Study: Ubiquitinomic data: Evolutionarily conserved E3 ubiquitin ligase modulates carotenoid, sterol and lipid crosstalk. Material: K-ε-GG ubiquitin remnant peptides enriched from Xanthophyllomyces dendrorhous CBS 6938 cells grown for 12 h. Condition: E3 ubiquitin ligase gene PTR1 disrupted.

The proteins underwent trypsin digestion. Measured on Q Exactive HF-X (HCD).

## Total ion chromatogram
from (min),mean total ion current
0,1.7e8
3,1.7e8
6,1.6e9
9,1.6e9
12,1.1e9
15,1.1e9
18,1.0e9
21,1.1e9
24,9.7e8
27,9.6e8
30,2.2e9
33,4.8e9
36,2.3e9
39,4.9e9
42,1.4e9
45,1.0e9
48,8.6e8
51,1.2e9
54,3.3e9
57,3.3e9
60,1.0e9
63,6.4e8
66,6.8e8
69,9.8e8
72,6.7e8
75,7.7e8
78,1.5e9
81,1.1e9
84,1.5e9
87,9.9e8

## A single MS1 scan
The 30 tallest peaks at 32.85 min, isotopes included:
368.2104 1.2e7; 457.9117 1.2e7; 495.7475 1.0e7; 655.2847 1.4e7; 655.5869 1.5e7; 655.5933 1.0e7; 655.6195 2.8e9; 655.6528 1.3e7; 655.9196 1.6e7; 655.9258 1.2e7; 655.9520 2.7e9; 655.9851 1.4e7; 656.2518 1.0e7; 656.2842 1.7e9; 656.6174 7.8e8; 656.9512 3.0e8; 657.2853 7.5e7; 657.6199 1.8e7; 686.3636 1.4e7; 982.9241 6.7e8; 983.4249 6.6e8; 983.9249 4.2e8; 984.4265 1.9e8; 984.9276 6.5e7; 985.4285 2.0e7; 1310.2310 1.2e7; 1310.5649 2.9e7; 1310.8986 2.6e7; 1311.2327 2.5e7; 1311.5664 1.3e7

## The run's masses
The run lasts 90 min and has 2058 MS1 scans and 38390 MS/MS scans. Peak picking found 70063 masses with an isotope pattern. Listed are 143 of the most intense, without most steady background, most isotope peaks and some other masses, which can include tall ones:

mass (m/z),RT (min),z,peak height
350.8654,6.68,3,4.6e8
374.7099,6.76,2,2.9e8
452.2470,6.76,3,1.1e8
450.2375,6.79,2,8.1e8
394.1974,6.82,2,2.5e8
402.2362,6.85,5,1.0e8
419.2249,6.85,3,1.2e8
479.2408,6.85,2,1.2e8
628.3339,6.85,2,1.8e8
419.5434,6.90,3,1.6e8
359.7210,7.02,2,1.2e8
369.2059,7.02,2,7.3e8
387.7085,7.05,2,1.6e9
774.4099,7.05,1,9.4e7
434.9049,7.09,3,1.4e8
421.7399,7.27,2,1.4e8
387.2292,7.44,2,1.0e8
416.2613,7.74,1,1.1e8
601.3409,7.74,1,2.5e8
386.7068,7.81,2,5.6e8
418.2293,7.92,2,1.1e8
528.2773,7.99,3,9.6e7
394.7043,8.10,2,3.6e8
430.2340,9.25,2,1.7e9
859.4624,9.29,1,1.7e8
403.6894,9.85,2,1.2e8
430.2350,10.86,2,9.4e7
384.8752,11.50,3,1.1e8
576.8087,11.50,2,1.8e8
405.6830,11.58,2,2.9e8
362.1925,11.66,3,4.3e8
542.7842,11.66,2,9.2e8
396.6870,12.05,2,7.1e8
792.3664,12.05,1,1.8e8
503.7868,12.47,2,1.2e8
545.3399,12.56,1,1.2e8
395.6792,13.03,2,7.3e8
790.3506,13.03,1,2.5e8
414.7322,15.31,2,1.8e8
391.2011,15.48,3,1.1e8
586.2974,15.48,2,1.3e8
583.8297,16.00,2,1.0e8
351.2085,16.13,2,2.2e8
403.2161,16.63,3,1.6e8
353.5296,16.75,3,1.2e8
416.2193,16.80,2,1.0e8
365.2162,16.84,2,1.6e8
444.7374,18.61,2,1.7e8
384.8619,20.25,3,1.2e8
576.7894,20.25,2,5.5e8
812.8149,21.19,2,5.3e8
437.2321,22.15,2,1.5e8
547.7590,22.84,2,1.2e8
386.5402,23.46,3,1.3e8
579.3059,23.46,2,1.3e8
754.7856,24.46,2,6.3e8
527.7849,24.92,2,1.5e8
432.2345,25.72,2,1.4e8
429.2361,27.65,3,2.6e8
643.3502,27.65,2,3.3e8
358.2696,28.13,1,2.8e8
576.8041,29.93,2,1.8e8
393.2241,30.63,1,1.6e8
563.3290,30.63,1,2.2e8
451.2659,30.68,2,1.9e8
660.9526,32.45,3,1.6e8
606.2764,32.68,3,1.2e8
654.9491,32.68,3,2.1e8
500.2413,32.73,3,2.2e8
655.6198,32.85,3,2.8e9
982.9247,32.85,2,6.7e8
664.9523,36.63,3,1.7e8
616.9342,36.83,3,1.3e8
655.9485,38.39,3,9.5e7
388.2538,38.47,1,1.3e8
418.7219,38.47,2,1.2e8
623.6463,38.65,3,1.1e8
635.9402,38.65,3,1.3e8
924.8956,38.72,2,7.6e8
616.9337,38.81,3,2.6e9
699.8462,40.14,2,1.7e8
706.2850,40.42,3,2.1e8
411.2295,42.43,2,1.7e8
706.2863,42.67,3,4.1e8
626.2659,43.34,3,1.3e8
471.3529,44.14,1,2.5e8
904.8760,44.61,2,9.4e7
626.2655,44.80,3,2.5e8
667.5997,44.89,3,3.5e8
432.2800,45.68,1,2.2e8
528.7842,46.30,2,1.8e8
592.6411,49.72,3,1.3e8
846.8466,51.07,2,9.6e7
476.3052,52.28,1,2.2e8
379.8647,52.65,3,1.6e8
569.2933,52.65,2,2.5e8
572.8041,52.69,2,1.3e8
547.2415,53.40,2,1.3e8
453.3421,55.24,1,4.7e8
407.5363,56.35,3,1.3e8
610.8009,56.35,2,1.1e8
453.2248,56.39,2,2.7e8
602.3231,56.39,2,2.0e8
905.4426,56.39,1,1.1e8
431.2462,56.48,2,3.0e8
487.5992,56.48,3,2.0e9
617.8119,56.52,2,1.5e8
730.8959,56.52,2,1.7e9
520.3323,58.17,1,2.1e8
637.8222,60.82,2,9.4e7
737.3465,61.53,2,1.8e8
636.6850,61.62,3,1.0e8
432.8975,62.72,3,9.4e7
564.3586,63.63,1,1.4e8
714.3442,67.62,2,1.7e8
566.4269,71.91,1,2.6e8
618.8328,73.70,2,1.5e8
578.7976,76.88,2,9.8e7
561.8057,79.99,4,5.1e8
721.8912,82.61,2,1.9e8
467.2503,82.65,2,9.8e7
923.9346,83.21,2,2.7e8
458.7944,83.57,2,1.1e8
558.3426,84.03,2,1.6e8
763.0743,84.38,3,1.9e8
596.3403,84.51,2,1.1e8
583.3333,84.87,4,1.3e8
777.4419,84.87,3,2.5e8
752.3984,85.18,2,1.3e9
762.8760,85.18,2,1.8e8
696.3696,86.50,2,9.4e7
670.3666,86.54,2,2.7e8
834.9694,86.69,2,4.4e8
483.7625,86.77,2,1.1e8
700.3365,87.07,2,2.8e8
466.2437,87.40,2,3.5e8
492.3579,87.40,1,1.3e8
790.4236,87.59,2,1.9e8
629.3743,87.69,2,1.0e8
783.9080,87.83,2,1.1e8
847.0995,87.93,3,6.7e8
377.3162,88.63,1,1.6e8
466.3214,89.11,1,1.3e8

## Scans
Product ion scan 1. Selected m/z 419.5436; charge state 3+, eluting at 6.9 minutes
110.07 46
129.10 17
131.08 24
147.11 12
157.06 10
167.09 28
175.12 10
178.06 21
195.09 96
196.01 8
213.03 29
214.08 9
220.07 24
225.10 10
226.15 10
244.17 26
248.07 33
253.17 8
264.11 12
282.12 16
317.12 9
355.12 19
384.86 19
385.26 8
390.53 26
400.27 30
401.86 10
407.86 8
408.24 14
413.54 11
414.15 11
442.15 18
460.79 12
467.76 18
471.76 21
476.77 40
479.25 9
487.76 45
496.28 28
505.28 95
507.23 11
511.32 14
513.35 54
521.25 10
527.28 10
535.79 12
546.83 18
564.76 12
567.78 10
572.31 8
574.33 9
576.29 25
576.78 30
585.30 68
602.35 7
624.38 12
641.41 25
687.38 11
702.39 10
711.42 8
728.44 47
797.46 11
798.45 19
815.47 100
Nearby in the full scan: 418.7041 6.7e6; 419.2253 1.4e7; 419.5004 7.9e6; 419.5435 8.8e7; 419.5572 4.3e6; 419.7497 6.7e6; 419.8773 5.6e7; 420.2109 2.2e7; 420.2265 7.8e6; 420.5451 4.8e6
Fragment ions:
y1 147.11
y2 244.17
y3 400.27
y4 513.35
y5 641.41
y6 728.44
y7 815.47
y7++ 408.24
y8++ 476.77
y9++ 505.28
y10++ 585.30
y10+++ 390.53
b2 248.07
b4 442.15
b9++ 507.23
y1-H2O 129.10
y2-H2O 226.15
y5-NH3 624.38
y6-NH3 711.42
y7-H2O 797.46
y7-NH3 798.45
y8-H2O++ 467.76
y9-H2O++ 496.28
y10-H2O++ 576.29
y10-NH3++ 576.78
a2 220.07
a4 414.15
precursor-H2O+++ 413.54
GH-CO internal 167.09
GH internal 195.09
HS internal 225.10
GHS-H2O internal 264.11
GHS internal 282.12
C[Carbamidomethyl]GH internal 355.12
imm H 110.07
Rank 1: SC[Carbamidomethyl]GHSSQLRPK
Confidence: 99%
Source protein: Ubiquitin (UBI, X5DCD1, Phaffia rhodozyma)

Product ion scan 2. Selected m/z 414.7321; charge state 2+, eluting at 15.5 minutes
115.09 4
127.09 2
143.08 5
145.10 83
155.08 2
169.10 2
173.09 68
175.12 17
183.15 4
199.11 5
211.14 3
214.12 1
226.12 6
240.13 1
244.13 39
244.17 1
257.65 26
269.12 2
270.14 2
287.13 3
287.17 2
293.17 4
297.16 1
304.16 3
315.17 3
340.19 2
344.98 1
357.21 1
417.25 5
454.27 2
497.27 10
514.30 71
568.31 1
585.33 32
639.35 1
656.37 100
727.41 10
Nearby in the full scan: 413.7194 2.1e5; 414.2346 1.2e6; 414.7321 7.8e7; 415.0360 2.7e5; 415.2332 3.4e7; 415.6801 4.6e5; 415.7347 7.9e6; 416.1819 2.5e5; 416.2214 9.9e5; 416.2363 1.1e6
Fragment ions:
y1 175.12
y2 304.16
y3 417.25
y4 514.30
y4++ 257.65
y5 585.33
y5++ 293.17
y6 656.37
y7 727.41
b2 173.09
b3 244.13
b4 315.17
y2-NH3 287.13
y4-NH3 497.27
y5-NH3 568.31
y6-NH3 639.35
b2-H2O 155.08
b3-H2O 226.12
b4-H2O 297.16
a2 145.10
a4 287.17
AA-CO internal 115.09
AA internal 143.08
AP internal 169.10
PI-CO internal 183.15
PI internal 211.14
AAA internal 214.12
AAP internal 240.13
PIE internal 340.19
Rank 1: TAAAPIER
Confidence: 99%
Source protein: ADP/ATP translocase (A0A0F7SX68, Phaffia rhodozyma)

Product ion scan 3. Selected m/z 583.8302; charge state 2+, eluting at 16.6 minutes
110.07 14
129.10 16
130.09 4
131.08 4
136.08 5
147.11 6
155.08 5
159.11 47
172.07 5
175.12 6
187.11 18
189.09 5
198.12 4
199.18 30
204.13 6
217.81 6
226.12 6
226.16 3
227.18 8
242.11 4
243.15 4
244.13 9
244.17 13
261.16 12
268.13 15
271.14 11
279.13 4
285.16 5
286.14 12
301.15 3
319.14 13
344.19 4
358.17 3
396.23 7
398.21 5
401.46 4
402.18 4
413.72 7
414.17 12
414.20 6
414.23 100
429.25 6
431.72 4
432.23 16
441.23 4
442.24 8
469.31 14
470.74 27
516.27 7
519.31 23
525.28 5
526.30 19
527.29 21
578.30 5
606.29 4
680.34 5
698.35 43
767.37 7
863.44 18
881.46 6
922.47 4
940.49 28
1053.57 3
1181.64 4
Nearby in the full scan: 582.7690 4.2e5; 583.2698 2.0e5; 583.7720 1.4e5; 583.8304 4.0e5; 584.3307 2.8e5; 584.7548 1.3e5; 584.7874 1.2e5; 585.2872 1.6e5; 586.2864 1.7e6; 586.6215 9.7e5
Fragment ions:
y1 147.11
y2 204.13
y3 261.16
y5 429.25
y6 526.30
y8 698.35
y9 940.49
y9++ 470.74
y10 1053.57
y10++ 527.29
b2 227.18
b3 469.31
y1-H2O 129.10
y1-NH3 130.09
y2-NH3 187.11
y3-H2O 243.15
y3-NH3 244.13
y8-H2O 680.34
y9-H2O 922.47
a2 199.18
PAG internal 226.12
Rank 1: ILK[GG]DGPPAGGK
Confidence: 99%
Source protein: Plasma membrane ATPase (A0A0F7SPR8, Phaffia rhodozyma)

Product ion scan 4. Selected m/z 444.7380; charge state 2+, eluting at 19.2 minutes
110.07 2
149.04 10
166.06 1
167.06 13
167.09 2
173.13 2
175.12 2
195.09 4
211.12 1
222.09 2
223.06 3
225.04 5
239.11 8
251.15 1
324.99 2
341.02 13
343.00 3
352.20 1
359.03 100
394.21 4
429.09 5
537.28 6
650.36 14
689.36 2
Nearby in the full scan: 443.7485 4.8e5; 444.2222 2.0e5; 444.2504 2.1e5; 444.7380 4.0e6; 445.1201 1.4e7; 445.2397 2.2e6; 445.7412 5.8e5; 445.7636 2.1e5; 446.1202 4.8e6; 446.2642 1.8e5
Fragment ions:
y1 175.12
y4 537.28
y5 650.36
y6++ 394.21
b2 239.11
b3 352.20
a2 211.12
imm H 110.07
Rank 1: THLSQFR
Confidence: 99%
Source protein: 40s ribosomal protein s13 (A0A0F7SIP2, Phaffia rhodozyma)

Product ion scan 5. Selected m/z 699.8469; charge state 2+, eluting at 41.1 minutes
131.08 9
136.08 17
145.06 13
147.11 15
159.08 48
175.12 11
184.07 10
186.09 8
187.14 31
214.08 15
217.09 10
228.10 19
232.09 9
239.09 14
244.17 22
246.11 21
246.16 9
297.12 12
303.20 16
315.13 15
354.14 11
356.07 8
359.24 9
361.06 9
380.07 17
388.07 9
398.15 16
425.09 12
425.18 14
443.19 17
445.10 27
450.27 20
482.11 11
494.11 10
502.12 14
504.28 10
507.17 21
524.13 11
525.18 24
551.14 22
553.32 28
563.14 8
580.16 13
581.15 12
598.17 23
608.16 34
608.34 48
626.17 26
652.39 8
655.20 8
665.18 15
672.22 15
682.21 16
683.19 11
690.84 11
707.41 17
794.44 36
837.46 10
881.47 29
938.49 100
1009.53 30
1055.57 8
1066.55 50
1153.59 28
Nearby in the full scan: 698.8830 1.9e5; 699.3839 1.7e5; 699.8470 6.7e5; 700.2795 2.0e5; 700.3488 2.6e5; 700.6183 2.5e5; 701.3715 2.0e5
Fragment ions:
y1 147.11
y3 303.20
y4 450.27
y6 608.34
y7 707.41
y8 794.44
y9 881.47
y10 938.49
y11 1009.53
y12 1066.55
y13 1153.59
b2 159.08
b3 246.11
b3-H2O 228.10
b4-H2O 315.13
b6-H2O 443.19
a2 131.08
precursor-H2O++ 690.84
GS internal 145.06
GAG internal 186.09
GSS-H2O internal 214.08
GSS internal 232.09
Rank 1: TGSSGAGSSVGTFGVK
Confidence: 99%
Source protein: pyridoxal 5'-phosphate synthase (glutamine hydrolyzing) (A0A0F7SIU1, Phaffia rhodozyma)

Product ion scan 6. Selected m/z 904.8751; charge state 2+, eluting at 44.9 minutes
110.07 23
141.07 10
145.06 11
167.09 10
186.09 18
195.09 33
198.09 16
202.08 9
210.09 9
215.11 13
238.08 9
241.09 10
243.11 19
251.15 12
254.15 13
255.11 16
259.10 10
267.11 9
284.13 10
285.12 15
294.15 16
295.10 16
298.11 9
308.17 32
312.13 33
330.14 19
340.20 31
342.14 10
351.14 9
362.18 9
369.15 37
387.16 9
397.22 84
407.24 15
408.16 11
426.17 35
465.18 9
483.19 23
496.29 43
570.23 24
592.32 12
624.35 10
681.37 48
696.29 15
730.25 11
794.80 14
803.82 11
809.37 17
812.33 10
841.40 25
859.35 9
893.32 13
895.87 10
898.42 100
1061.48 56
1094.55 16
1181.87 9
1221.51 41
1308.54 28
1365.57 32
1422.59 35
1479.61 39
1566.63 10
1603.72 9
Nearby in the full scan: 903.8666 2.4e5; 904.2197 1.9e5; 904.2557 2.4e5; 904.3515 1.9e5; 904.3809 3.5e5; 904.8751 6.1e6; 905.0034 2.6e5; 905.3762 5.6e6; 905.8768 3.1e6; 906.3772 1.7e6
Fragment ions:
y3 340.20
y4 397.22
y5 496.29
y6 624.35
y7 681.37
y8 841.40
y9 898.42
y10 1061.48
y11 1221.51
y12 1308.54
y13 1365.57
y14 1422.59
y15 1479.61
y16 1566.63
y17++ 812.33
b3 186.09
b4 243.11
b5 330.14
b6 387.16
b18++ 803.82
b5-H2O 312.13
b6-H2O 369.15
b7-H2O 426.17
b8-H2O 483.19
b9-H2O 570.23
b10-H2O 730.25
b11-H2O 893.32
b18-H2O++ 794.80
a4 215.11
precursor-H2O++ 895.87
GS internal 145.06
GH-CO internal 167.09
GH internal 195.09
GSG internal 202.08
HL internal 251.15
GSGG internal 259.10
VGH internal 294.15
GHL internal 308.17
VGHL internal 407.24
imm H 110.07
Rank 1: GGAGSGGGSC[Carbamidomethyl]YGC[Carbamidomethyl]GQVGHLA
Confidence: 99%
Source protein: Zinc knuckle domain protein (A0A0F7SHP6, Phaffia rhodozyma)

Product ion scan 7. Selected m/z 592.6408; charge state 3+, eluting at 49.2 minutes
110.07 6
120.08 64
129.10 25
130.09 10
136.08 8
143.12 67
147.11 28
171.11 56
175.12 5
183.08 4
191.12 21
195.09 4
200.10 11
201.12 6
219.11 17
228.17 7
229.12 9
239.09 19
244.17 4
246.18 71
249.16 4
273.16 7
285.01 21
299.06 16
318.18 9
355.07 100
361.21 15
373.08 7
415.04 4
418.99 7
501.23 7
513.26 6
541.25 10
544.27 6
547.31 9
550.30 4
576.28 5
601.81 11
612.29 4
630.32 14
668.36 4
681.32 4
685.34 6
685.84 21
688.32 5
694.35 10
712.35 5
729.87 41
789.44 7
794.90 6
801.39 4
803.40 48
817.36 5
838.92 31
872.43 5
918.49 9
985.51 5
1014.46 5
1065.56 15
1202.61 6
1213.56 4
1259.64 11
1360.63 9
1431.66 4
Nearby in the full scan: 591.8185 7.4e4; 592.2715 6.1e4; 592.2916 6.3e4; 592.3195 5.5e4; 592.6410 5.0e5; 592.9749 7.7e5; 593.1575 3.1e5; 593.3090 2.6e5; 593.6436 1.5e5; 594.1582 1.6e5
Fragment ions:
y1 147.11
y2 246.18
y3 361.21
y5 547.31
y6 789.44
y7 918.49
y8 1065.56
y9 1202.61
y9++ 601.81
y10 1259.64
y10++ 630.32
y11++ 694.35
y12++ 729.87
y13++ 803.40
y14++ 838.92
b2 171.11
b3 318.18
y1-H2O 129.10
y1-NH3 130.09
y2-H2O 228.17
y11-H2O++ 685.34
y11-NH3++ 685.84
a2 143.12
AF-CO internal 191.12
GH internal 195.09
AQ internal 200.10
AF internal 219.11
K[GG]SVD internal 544.27
imm H 110.07
imm F 120.08
Rank 1: VAFAQGHFEK[GG]SVDVK
Confidence: 99%
Source protein: 60s ribosomal protein l3 (A0A0F7SSD0, Phaffia rhodozyma)

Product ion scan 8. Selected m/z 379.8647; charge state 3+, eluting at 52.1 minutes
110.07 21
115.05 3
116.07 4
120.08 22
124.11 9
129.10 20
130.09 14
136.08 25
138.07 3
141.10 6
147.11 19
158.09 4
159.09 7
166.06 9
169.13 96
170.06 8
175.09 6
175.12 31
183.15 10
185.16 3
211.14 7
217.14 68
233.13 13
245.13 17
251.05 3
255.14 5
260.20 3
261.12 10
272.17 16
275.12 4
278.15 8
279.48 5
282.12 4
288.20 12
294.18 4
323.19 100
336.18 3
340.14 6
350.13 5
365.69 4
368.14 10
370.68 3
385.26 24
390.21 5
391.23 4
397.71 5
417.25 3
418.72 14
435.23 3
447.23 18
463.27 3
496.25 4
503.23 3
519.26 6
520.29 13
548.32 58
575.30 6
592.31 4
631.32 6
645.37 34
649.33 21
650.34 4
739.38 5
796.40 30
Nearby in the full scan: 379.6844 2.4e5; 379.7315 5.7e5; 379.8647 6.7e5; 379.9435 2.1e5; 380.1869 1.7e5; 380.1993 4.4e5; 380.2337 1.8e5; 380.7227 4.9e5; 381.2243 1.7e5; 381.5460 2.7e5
Fragment ions:
y1 147.11
y2 278.15
y3 520.29
y4 649.33
y5 796.40
y6++ 447.23
b2 245.13
y1-H2O 129.10
y1-NH3 130.09
y2-NH3 261.12
y4-H2O 631.32
a2 217.14
EK[GG]M internal 503.23
FEK[GG] internal 519.26
imm F 120.08
Rank 1: LMPFEK[GG]MK
Confidence: 99%
Source protein: Thioredoxin binding protein TBP-2/VDUP1 (A0A0F7SEU7, Phaffia rhodozyma)

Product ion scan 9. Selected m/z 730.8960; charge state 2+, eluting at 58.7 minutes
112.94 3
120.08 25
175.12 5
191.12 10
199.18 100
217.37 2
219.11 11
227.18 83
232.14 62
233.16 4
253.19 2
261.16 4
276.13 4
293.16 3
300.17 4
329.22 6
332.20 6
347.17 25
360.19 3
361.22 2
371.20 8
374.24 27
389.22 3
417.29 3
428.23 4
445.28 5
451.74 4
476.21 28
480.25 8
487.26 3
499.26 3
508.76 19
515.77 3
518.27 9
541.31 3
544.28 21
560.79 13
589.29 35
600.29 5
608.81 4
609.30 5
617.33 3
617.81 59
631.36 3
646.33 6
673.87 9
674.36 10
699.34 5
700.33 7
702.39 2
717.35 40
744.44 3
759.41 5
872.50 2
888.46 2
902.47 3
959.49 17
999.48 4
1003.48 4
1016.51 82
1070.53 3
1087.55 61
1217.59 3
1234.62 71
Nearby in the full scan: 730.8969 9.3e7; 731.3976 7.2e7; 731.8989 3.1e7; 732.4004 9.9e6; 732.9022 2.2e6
Fragment ions:
y1 175.12
y2 232.14
y3 347.17
y4 476.21
y5 589.29
y6 717.35
y7 959.49
y7++ 480.25
y8 1016.51
y8++ 508.76
y9 1087.55
y9++ 544.28
y10 1234.62
y10++ 617.81
y11++ 674.36
b2 227.18
b3 374.24
b4 445.28
b6 744.44
b7 872.50
y6-H2O 699.34
y6-NH3 700.33
y8-NH3 999.48
y9-NH3 1070.53
y10-NH3 1217.59
y10-H2O++ 608.81
y10-NH3++ 609.30
a2 199.18
a4 417.29
FA-CO internal 191.12
FA internal 219.11
IF-CO internal 233.16
IF internal 261.16
FAG internal 276.13
GK[GG] internal 300.17
IFA internal 332.20
K[GG]Q internal 371.20
IFAG internal 389.22
GK[GG]Q internal 428.23
AGK[GG]Q internal 499.26
FAGK[GG] internal 518.27
GK[GG]QL internal 541.31
imm F 120.08
Rank 1: LIFAGK[GG]QLEDGR
Confidence: 99%
Source protein: Ubiquitin-40s ribosomal protein s31 fusion protein (A0A0F7SE89, Phaffia rhodozyma)

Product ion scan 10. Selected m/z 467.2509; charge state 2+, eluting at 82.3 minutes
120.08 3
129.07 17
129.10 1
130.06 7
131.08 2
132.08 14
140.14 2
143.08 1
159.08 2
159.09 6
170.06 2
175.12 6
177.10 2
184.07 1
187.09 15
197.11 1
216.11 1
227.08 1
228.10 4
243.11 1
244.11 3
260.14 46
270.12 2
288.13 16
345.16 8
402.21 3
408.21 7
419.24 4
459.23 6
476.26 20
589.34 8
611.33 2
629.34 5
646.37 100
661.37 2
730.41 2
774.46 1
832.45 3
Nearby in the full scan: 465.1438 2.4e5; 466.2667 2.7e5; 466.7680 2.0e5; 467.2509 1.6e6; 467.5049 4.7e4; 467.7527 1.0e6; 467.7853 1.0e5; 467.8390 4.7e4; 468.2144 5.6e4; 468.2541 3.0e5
Fragment ions:
y1 175.12
y3 419.24
y4 476.26
y5 589.34
y6 646.37
y7 832.45
b2 288.13
b3 345.16
y3-NH3 402.21
y4-NH3 459.23
y6-NH3 629.34
y7-NH3++ 408.21
b2-H2O 270.12
a2 260.14
WG-CO internal 216.11
WG internal 244.11
imm F 120.08
imm W 159.09
Rank 1: TWGLGPFR
Confidence: 99%
Source protein: Fatty acid synthase subunit alpha (A0A0F7SEZ3, Phaffia rhodozyma)

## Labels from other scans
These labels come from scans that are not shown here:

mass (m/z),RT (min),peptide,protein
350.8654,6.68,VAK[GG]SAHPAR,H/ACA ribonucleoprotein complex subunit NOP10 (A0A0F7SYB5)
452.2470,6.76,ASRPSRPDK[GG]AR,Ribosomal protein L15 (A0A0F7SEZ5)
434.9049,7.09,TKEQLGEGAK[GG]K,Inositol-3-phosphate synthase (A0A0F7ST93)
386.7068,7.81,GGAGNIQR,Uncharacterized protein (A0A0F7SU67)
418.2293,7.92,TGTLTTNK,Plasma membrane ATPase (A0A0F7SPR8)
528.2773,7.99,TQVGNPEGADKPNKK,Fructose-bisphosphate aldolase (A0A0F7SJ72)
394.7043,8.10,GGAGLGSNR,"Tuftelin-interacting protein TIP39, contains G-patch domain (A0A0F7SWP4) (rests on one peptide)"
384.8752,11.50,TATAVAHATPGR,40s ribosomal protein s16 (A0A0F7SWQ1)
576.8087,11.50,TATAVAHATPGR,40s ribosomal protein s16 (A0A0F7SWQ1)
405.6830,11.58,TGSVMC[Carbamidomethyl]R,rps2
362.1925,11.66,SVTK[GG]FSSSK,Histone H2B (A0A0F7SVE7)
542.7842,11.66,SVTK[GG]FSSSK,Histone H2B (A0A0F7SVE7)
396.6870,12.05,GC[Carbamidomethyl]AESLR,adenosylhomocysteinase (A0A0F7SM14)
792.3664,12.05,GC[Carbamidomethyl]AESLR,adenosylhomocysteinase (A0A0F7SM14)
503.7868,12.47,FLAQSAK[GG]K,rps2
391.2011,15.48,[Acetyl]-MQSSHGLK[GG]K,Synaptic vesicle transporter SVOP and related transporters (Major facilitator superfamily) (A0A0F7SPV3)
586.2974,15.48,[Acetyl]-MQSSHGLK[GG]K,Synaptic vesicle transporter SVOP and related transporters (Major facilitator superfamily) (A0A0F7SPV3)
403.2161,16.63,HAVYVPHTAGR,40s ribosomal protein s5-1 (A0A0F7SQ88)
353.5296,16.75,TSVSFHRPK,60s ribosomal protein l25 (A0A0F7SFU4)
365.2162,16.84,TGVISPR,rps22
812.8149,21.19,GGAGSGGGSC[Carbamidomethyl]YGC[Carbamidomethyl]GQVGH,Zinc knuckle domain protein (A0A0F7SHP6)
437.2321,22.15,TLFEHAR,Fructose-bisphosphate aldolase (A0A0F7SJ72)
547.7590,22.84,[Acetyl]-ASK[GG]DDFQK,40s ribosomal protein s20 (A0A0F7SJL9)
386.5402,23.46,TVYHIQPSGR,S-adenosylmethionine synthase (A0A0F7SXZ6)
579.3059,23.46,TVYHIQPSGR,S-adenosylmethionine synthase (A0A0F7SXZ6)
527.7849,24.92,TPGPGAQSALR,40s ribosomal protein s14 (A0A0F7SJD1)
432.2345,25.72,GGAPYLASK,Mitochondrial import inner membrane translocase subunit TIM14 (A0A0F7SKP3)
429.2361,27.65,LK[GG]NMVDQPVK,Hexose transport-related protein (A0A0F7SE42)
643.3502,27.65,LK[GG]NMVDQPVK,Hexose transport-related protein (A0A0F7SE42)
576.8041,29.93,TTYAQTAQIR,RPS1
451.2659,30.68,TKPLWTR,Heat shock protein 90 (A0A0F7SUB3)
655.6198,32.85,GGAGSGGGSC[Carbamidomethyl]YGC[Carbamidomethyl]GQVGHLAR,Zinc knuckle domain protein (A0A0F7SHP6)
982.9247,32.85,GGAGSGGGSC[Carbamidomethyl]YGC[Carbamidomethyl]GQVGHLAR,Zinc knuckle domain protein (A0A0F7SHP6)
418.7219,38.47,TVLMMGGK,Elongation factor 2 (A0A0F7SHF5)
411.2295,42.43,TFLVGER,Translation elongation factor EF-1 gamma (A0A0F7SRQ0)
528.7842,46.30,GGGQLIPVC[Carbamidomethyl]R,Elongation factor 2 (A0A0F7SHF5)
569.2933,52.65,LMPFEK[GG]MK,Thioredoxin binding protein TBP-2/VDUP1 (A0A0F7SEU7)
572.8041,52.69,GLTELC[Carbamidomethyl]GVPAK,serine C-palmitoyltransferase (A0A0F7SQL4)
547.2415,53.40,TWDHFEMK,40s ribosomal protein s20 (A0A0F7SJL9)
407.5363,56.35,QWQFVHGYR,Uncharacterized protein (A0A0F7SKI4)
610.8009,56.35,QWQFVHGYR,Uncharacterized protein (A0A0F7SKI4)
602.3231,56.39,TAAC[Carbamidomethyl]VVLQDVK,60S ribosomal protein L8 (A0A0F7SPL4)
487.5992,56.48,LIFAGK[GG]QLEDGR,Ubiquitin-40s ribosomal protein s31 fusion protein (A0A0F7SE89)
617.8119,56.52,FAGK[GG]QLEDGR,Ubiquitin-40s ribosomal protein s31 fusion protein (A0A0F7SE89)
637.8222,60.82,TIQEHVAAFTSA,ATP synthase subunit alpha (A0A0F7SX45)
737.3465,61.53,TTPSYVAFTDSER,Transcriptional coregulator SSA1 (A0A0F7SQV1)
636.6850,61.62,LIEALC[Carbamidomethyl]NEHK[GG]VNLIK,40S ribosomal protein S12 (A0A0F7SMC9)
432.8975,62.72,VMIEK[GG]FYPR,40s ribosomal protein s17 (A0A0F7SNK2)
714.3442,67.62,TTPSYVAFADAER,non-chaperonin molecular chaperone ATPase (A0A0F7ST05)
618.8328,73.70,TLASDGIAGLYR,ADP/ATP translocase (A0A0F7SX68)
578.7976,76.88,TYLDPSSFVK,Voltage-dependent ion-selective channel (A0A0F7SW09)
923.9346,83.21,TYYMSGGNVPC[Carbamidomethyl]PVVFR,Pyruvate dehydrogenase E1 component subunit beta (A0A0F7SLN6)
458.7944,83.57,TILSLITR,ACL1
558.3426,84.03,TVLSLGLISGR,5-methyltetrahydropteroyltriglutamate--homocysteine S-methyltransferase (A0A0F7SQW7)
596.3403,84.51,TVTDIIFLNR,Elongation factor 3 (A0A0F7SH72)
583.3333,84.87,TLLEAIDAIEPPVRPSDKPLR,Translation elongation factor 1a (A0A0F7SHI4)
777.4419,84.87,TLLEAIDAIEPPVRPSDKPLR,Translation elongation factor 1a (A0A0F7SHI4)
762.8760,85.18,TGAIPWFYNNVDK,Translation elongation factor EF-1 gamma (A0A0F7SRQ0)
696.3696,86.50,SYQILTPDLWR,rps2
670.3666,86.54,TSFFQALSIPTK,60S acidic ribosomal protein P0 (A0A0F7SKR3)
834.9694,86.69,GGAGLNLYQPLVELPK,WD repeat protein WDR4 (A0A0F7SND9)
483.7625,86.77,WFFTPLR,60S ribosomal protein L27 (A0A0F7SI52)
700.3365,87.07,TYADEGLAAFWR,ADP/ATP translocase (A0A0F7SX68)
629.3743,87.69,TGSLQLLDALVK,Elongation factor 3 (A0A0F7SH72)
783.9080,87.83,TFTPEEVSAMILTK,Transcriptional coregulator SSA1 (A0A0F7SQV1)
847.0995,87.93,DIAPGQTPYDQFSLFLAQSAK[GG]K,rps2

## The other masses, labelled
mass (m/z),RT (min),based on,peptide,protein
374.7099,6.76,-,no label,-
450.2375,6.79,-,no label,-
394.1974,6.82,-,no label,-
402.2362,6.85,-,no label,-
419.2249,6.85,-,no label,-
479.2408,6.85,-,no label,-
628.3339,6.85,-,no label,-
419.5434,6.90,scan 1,SC[Carbamidomethyl]GHSSQLRPK,UBI
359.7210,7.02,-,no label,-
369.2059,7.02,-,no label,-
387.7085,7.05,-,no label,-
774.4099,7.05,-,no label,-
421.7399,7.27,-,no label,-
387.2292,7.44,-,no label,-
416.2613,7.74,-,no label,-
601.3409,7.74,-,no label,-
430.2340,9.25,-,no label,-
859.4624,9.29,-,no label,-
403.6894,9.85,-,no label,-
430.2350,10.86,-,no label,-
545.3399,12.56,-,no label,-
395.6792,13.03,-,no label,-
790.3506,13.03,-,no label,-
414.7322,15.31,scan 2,TAAAPIER,ADP/ATP translocase (A0A0F7SX68)
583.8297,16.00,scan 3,ILK[GG]DGPPAGGK,Plasma membrane ATPase (A0A0F7SPR8)
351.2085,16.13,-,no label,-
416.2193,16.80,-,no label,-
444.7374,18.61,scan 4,THLSQFR,40s ribosomal protein s13 (A0A0F7SIP2)
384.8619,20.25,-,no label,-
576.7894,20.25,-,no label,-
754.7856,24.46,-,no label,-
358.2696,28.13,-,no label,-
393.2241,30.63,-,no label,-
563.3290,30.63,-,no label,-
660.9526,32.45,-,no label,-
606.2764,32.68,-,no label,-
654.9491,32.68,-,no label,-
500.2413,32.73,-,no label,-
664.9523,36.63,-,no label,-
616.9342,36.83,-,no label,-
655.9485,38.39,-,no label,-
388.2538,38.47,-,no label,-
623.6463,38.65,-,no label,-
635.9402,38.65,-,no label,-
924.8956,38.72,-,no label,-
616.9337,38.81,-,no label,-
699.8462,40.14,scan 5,TGSSGAGSSVGTFGVK,pyridoxal 5'-phosphate synthase (glutamine hydrolyzing) (A0A0F7SIU1)
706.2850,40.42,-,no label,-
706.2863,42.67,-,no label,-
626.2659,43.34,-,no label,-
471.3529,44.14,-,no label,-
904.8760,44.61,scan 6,GGAGSGGGSC[Carbamidomethyl]YGC[Carbamidomethyl]GQVGHLA,Zinc knuckle domain protein (A0A0F7SHP6)
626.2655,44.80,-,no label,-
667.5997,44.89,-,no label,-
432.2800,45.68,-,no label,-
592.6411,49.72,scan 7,VAFAQGHFEK[GG]SVDVK,60s ribosomal protein l3 (A0A0F7SSD0)
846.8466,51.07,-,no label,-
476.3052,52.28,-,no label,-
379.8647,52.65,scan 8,LMPFEK[GG]MK,Thioredoxin binding protein TBP-2/VDUP1 (A0A0F7SEU7)
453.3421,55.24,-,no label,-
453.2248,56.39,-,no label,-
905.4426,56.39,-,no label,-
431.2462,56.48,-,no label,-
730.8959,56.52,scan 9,LIFAGK[GG]QLEDGR,Ubiquitin-40s ribosomal protein s31 fusion protein (A0A0F7SE89)
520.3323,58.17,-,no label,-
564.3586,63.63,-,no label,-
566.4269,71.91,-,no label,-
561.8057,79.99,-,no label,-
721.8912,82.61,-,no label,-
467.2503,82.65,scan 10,TWGLGPFR,Fatty acid synthase subunit alpha (A0A0F7SEZ3)
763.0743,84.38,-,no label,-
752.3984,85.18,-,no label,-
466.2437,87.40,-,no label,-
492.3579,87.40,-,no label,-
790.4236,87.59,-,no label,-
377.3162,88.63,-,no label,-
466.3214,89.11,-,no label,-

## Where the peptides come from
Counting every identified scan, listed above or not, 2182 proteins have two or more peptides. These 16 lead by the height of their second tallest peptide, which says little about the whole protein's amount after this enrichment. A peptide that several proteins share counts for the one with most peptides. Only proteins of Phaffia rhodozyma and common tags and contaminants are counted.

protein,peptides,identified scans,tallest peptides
"Ubiquitin-40s ribosomal protein s31 fusion protein (A0A0F7SE89, Phaffia rhodozyma)",42,174,2.0e9 7.0e8 1.7e8
"Zinc knuckle domain protein (A0A0F7SHP6, Phaffia rhodozyma)",28,186,2.8e9 5.3e8 9.4e7
"Small ribosomal subunit protein uS5 (rps2, Q9C1U8, Phaffia rhodozyma)",34,53,6.7e8 2.9e8 1.2e8
"Elongation factor 2 (A0A0F7SHF5, Phaffia rhodozyma)",56,94,3.6e8 1.8e8 1.2e8
"ADP/ATP translocase (A0A0F7SX68, Phaffia rhodozyma)",26,51,2.8e8 1.8e8 1.5e8
"Translation elongation factor EF-1 gamma (A0A0F7SRQ0, Phaffia rhodozyma)",35,55,1.8e8 1.7e8 3.5e7
"40s ribosomal protein s20 (A0A0F7SJL9, Phaffia rhodozyma)",16,40,1.3e8 1.2e8 5.3e7
"Transcriptional coregulator SSA1 (A0A0F7SQV1, Phaffia rhodozyma)",36,61,1.8e8 1.1e8 8.9e7
"Plasma membrane ATPase (A0A0F7SPR8, Phaffia rhodozyma)",50,76,1.1e8 1.0e8 5.6e7
"Elongation factor 3 (A0A0F7SH72, Phaffia rhodozyma)",51,72,1.1e8 1.0e8 5.4e7
"Fructose-bisphosphate aldolase (A0A0F7SJ72, Phaffia rhodozyma)",24,33,1.5e8 9.6e7 8.2e6
"ATP synthase subunit beta (A0A0F7ST58, Phaffia rhodozyma)",22,34,1.9e8 8.5e7 6.1e7
"Inositol-3-phosphate synthase (A0A0F7ST93, Phaffia rhodozyma)",15,18,1.4e8 8.3e7 1.3e7
"ATP synthase subunit alpha (A0A0F7SX45, Phaffia rhodozyma)",35,64,9.4e7 7.7e7 5.7e7
"60S acidic ribosomal protein P0 (A0A0F7SKR3, Phaffia rhodozyma)",17,24,2.7e8 7.6e7 3.9e7
"Iron-sulfur cluster biogenesis chaperone, mitochondrial (A0A0F7SJ87, Phaffia rhodozyma)",22,38,7.6e7 7.4e7 4.4e6

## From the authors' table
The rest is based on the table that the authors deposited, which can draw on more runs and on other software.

**Lysine ubiquitination sites in Xanthophyllomyces dendrorhous (Phaffia rhodozyma) with the PTR1 E3 ligase gene disrupted**

The red yeast Xanthophyllomyces dendrorhous (Phaffia rhodozyma) makes the carotenoid astaxanthin. Here the gene for PTR1, an evolutionarily conserved E3 ubiquitin ligase, was disrupted in strain CBS 6938, and cells were harvested from 12 h cultures alongside the unmodified parent strain. Tryptic peptides carrying the di-glycine remnant that ubiquitin leaves on a modified lysine were enriched with an antibody, so each row is a single ubiquitinated lysine rather than a whole protein. E3 ligases choose which proteins get ubiquitin, so sites that lose the mark when the ligase is missing are candidate direct substrates.

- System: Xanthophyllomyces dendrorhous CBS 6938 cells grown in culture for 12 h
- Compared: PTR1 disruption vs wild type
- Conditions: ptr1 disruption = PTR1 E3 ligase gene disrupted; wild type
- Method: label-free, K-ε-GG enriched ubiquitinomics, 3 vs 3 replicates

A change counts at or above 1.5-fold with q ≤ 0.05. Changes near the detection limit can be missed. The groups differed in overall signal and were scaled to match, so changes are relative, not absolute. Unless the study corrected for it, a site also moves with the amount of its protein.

Of 842 ubiquitination sites tested, 63 were higher and 66 lower in “ptr1 disruption” than in “wild type”.

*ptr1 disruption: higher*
gene or accession	residue	name	fold change	consistent replicates	q
A0A0F7SEZ5	K54	Ribosomal protein L15	23×	3/3	0.04
A0A0F7SFI7	K205	40s ribosomal protein s3	7.9×	3/3	0.01
A0A0F7SY79	K569	Glycosyltransferase family 2 protein	5.8×	3/3	0.004
A0A0F7SFI7	K206	40s ribosomal protein s3	4.9×	3/3	0.002
RPS1	K33	40S ribosomal protein S1	4.7×	3/3	0.008
A0A0F7SGR1	K1432	Translation initiation factor 4F, ribosome/mRNA-bridging subunit (EIF-4G)	4.7×	3/3	0.004
A0A0F7ST33	K332	C-4 methyl sterol oxidase	4.5×	3/3	0.005
A0A0F7SFI7	K79	40s ribosomal protein s3	4.4×	3/3	0.004
A0A0F7SPL0	K122	Abc transporter	4.3×	3/3	0.01
A0A0F7SIP2	K27	40s ribosomal protein s13	4.1×	2/2	0.02
A0A0F7SWC9	K157	40s ribosomal protein s11	4×	3/3	0.008
A0A0F7SFI7	K82	40s ribosomal protein s3	3.8×	3/3	0.02
A0A0F7SEZ5	K13	Ribosomal protein L15	3.8×	2/2	0.02
A0A0F7SW97	K162	40S ribosomal protein S7	3.7×	2/2	0.01
A0A0F7SN08	K120	40s ribosomal protein s9	3.6×	3/3	0.008
A0A0F7SRP7	K28	60s ribosomal protein l37a	3.5×	3/3	0.004
A0A0F7SWC9	K180	40s ribosomal protein s11	3.5×	3/3	0.009
A0A0F7SLF2	K161	60s ribosomal protein l4 l1 l2	3.4×	3/3	0.02
rps2	K36	40s ribosomal protein s2	3.4×	3/3	0.005
A0A0F7SL53	K2120	Acetyl CoA carboxylase	3.2×	3/3	0.03
A0A0F7SIM7	K135	40S ribosomal protein S8	3.2×	3/3	0.02
A0A0F7SME8	K113	Mitochondrial outer membrane protein OM14 C-terminal domain-containing protein	3.2×	3/3	0.01
A0A0F7SJP3	K36	60s ribosomal protein l2 l8	3.2×	3/3	0.009
A0A0F7SSD0	K192	60s ribosomal protein l3	3.1×	3/3	0.009
A0A0F7SSD0	K249	60s ribosomal protein l3	3.1×	3/3	0.009
A0A0F7SFI7	K94	40s ribosomal protein s3	3.1×	3/3	0.01
A0A0F7SUM4	K66	40S ribosomal protein S4	3×	3/3	0.01
A0A0F7SN08	K154	40s ribosomal protein s9	3×	3/3	0.02
A0A0F7SSU6	K956	Plasma membrane ATPase	3×	3/3	0.03
A0A0F7SYR7	K19	60s ribosomal protein l10	3×	3/3	0.01
A0A0F7SSD0	K326	60s ribosomal protein l3	2.8×	2/2	0.02
A0A0F7SP60	K3	40S ribosomal protein S30	2.7×	3/3	0.02
rps2	K40	40s ribosomal protein s2	2.7×	3/3	0.01
A0A0F7SHI2	K6	Tpt-domain-containing protein	2.6×	3/3	0.01
A0A0F7SPL0	K863	Abc transporter	2.6×	3/3	0.01
rps2	K126	40s ribosomal protein s2	2.6×	2/2	0.04
A0A0F7SR76	K289	Cytochrome P450 CYP4/CYP19/CYP26 subfamilies	2.6×	3/3	0.02
rps2	K168	40s ribosomal protein s2	2.5×	3/3	0.03
A0A0F7SY02	K431	Serine threonine protein kinase	2.5×	3/3	0.04
A0A0F7SJ26	K76	60s ribosomal protein l30	2.5×	2/2	0.05
A0A0F7SGR3	K315	Stomatin family protein	2.5×	3/3	0.02
rps2	K58	40s ribosomal protein s2	2.5×	3/3	0.04
A0A0F7SW97	K153	40S ribosomal protein S7	2.5×	3/3	0.03
RPS1	K62	40S ribosomal protein S1	2.4×	3/3	0.02
A0A0F7SRC9	K25	Probable phosphate transport protein mir1	2.4×	3/3	0.01
A0A0F7SK38	K89	40s ribosomal protein s23	2.4×	3/3	0.01
A0A0F7SFI7	K194	40s ribosomal protein s3	2.4×	2/2	0.04
A0A0F7SSD0	K358	60s ribosomal protein l3	2.4×	3/3	0.04
A0A0F7SFI7	K201	40s ribosomal protein s3	2.3×	3/3	0.03
A0A0F7SFI7	K218	40s ribosomal protein s3	2.3×	3/3	0.04
rps2	K164	40s ribosomal protein s2	2.3×	3/3	0.02
A0A0F7SSD0	K365	60s ribosomal protein l3	2.2×	3/3	0.04
A0A0F7SSC6	K50	60s ribosomal protein l21	2.2×	3/3	0.03
A0A0F7SEZ5	K83	Ribosomal protein L15	2.1×	3/3	0.04
rps2	K95	40s ribosomal protein s2	2.1×	3/3	0.03
A0A0F7SJB0	K407	Asparagine synthase (Glutamine-hydrolyzing)	2×	3/3	0.04
A0A0F7SG67	K127	Centromere microtubule binding protein cbf5	2×	3/3	0.05
A0A0F7SK38	K83	40s ribosomal protein s23	2×	3/3	0.05
A0A0F7SJ29	K403	Nucleolar GTPase/ATPase p130	2×	3/3	0.05
A0A0F7SPV3	K8	Synaptic vesicle transporter SVOP and related transporters (Major facilitator superfamily)	2×	3/3	0.04
A0A0F7SVL9	K327	Oxysterol-binding protein	1.8×	3/3	0.04
A0A0F7SXV6	K226	Heat shock protein 70	1.8×	3/3	0.03
A0A0F7SEP5	K398	Uncharacterized protein	1.6×	3/3	0.04

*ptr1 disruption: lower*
gene or accession	residue	description	fold change	consistent replicates	q
A0A0F7SU67	K199	Uncharacterized protein	17×	2/2	0.002
A0A0F7ST77	K568	UspA	7.6×	3/3	0.002
A0A0F7ST73	K27	Mfs general substrate transporter	5.8×	2/2	0.005
A0A0F7SU67	K173	Uncharacterized protein	5.7×	2/2	0.009
A0A0F7SJ42	K107	Sugar transporter	5.5×	3/3	0.02
A0A0F7SFH0	K111	Uncharacterized protein	5.1×	3/3	0.002
A0A0F7SL00	K550	Amino acid transporter	4.8×	2/2	0.01
A0A0F7ST99	K531	Mfs monosaccharide transporter	4.7×	3/3	0.009
A0A0F7ST99	K529	Mfs monosaccharide transporter	4.4×	3/3	0.009
A0A0F7SQ91	K10	Amino acid permease	4.3×	3/3	0.004
A0A0F7SGX7	K519	Sugar transporter	4×	2/2	0.01
A0A0F7SZ40	K536	Permease of the major facilitator superfamily	3.9×	2/2	0.02
A0A0F7SRR6	K523	Hexose transport-related protein	3.8×	2/2	0.02
A0A0F7SGX4	K14	Amino-acid permease inda1	3.7×	3/3	0.009
A0A0F7SWM0	K314	Phenylalanine-trna ligase	3.6×	2/2	0.03
A0A0F7SSD0	K202	60s ribosomal protein l3	3.5×	3/3	0.008
A0A0F7SGH5	K127	60S ribosomal protein L28	3.5×	3/3	0.008
A0A0F7SY71	K135	60s ribosomal protein l28	3.2×	3/3	0.03
A0A0F7SS15	K12	Dicarboxylic amino acid permease	3.2×	2/2	0.01
A0A0F7SGH5	K49	60S ribosomal protein L28	3.2×	2/2	0.03
A0A0F7SF06	K149	C-3 dehydrogenase	3.1×	2/2	0.03
A0A0F7SLI2	K19	Cysteine proteinase 1, mitochondrial	3.1×	2/2	0.02
A0A0F7SI55	K1473	Tfiid and saga subunit	3×	2/2	0.01
A0A0F7SML0	K468	Uncharacterized protein	3×	3/3	0.03
A0A0F7SL00	K5	Amino acid transporter	3×	3/3	0.008
A0A0F7SFX8	K556	Protein interacting with poly(A)-binding protein	3×	2/2	0.02
A0A0F7SEL1	K24	Uncharacterized protein	2.9×	3/3	0.01
A0A0F7SI44	K1086	Ph domain protein	2.9×	3/3	0.01
A0A0F7STA5	K202	cAMP-dependent protein kinase regulatory subunit	2.8×	3/3	0.01
A0A0F7SRS5	K55	Purine-cytosine permease	2.8×	3/3	0.03
A0A0F7SUB6	K70	60s ribosomal protein l32	2.7×	3/3	0.01
A0A0F7ST05	K608	Heat shock protein 70	2.7×	3/3	0.02
A0A0F7SUL7	K265	Aromatic amino acid aminotransferase and related proteins	2.6×	3/3	0.05
A0A0F7SJ57	K426	Oxysterol-binding protein	2.6×	2/2	0.04
A0A0F7SSP6	K735	Arrestin C-terminal-like domain-containing protein	2.6×	2/2	0.03
A0A0F7SJ74	K164	Proliferating cell nuclear antigen	2.5×	3/3	0.01
A0A0F7SW14	K366	DUF1212-domain-containing protein	2.5×	2/2	0.04
A0A0F7SSB7	K732	Src homology-3 domain	2.5×	3/3	0.04
A0A0F7STY0	K565	Uncharacterized conserved protein	2.5×	3/3	0.02
A0A0F7SKS7	K22	Uncharacterized protein	2.5×	2/2	0.02
A0A0F7SS99	K60	Uncharacterized protein	2.5×	3/3	0.02
A0A0F7SF07	K28	Uncharacterized protein	2.5×	3/3	0.02
A0A0F7SL21	K270	14-3-3 protein	2.4×	3/3	0.03
A0A0F7SXP9	K42	Amino acid transporters	2.4×	3/3	0.02
A0A0F7SUZ4	K424	Cytosolic sorting protein GGA2/TOM1	2.3×	3/3	0.05
A0A0F7SIS4	K6	Carboxypeptidase s	2.3×	3/3	0.03
A0A0F7ST77	K749	UspA	2.3×	3/3	0.03
A0A0F7SUB6	K116	60s ribosomal protein l32	2.3×	3/3	0.02
A0A0F7SJL9	K9	40s ribosomal protein s20	2.3×	3/3	0.02
A0A0F7SY71	K125	60s ribosomal protein l28	2.3×	3/3	0.02
A0A0F7SLI9	K187	Equilibrative nucleoside transporter protein	2.3×	3/3	0.05
A0A0F7SKQ3	K144	Ras family protein	2.2×	2/2	0.03
A0A0F7SH11	K578	60S ribosomal protein L29	2.2×	3/3	0.05
MLS1	K6	Malate synthase	2.2×	3/3	0.02
A0A0F7SGU8	K108	Uncharacterized protein	2.1×	3/3	0.04
A0A0F7SQC2	K384	DUF4203 domain-containing protein	2.1×	3/3	0.02
A0A0F7SLD4	K56	60S ribosomal protein L36	2.1×	3/3	0.04
A0A0F7SUW9	K58	Dead-domain-containing protein	2.1×	3/3	0.03
A0A0F7SHC9	K90	Allergen	2×	3/3	0.02
A0A0F7SQE1	K107	Transaldolase	2×	2/2	0.05
A0A0F7SG43	K204	Cytosolic sorting protein GGA2/TOM1	2×	3/3	0.04
A0A0F7SKV1	K586	G protein-coupled receptor, rhodopsin-like	2×	3/3	0.05
A0A0F7SRX5	K84	Predicted UDP-galactose transporter	1.9×	3/3	0.03
A0A0F7SQV1	K597	Heat shock protein hss1	1.9×	3/3	0.05
A0A0F7SMB3	K70	Uncharacterized protein	1.9×	3/3	0.05
A0A0F7SLI9	K10	Equilibrative nucleoside transporter protein	1.7×	3/3	0.03

Many of the sites with less ubiquitin in the disrupted strain sit on plasma-membrane transporters, including sugar and hexose transporters, major facilitator superfamily permeases and several amino acid permeases. Ubiquitination of such permeases commonly marks them for endocytosis and degradation. Sites on ribosomal proteins, especially 40S subunit proteins such as S3, mostly rise. Site intensities were not corrected for the amount of each protein, so some changes may reflect protein abundance rather than the share of the protein that is modified.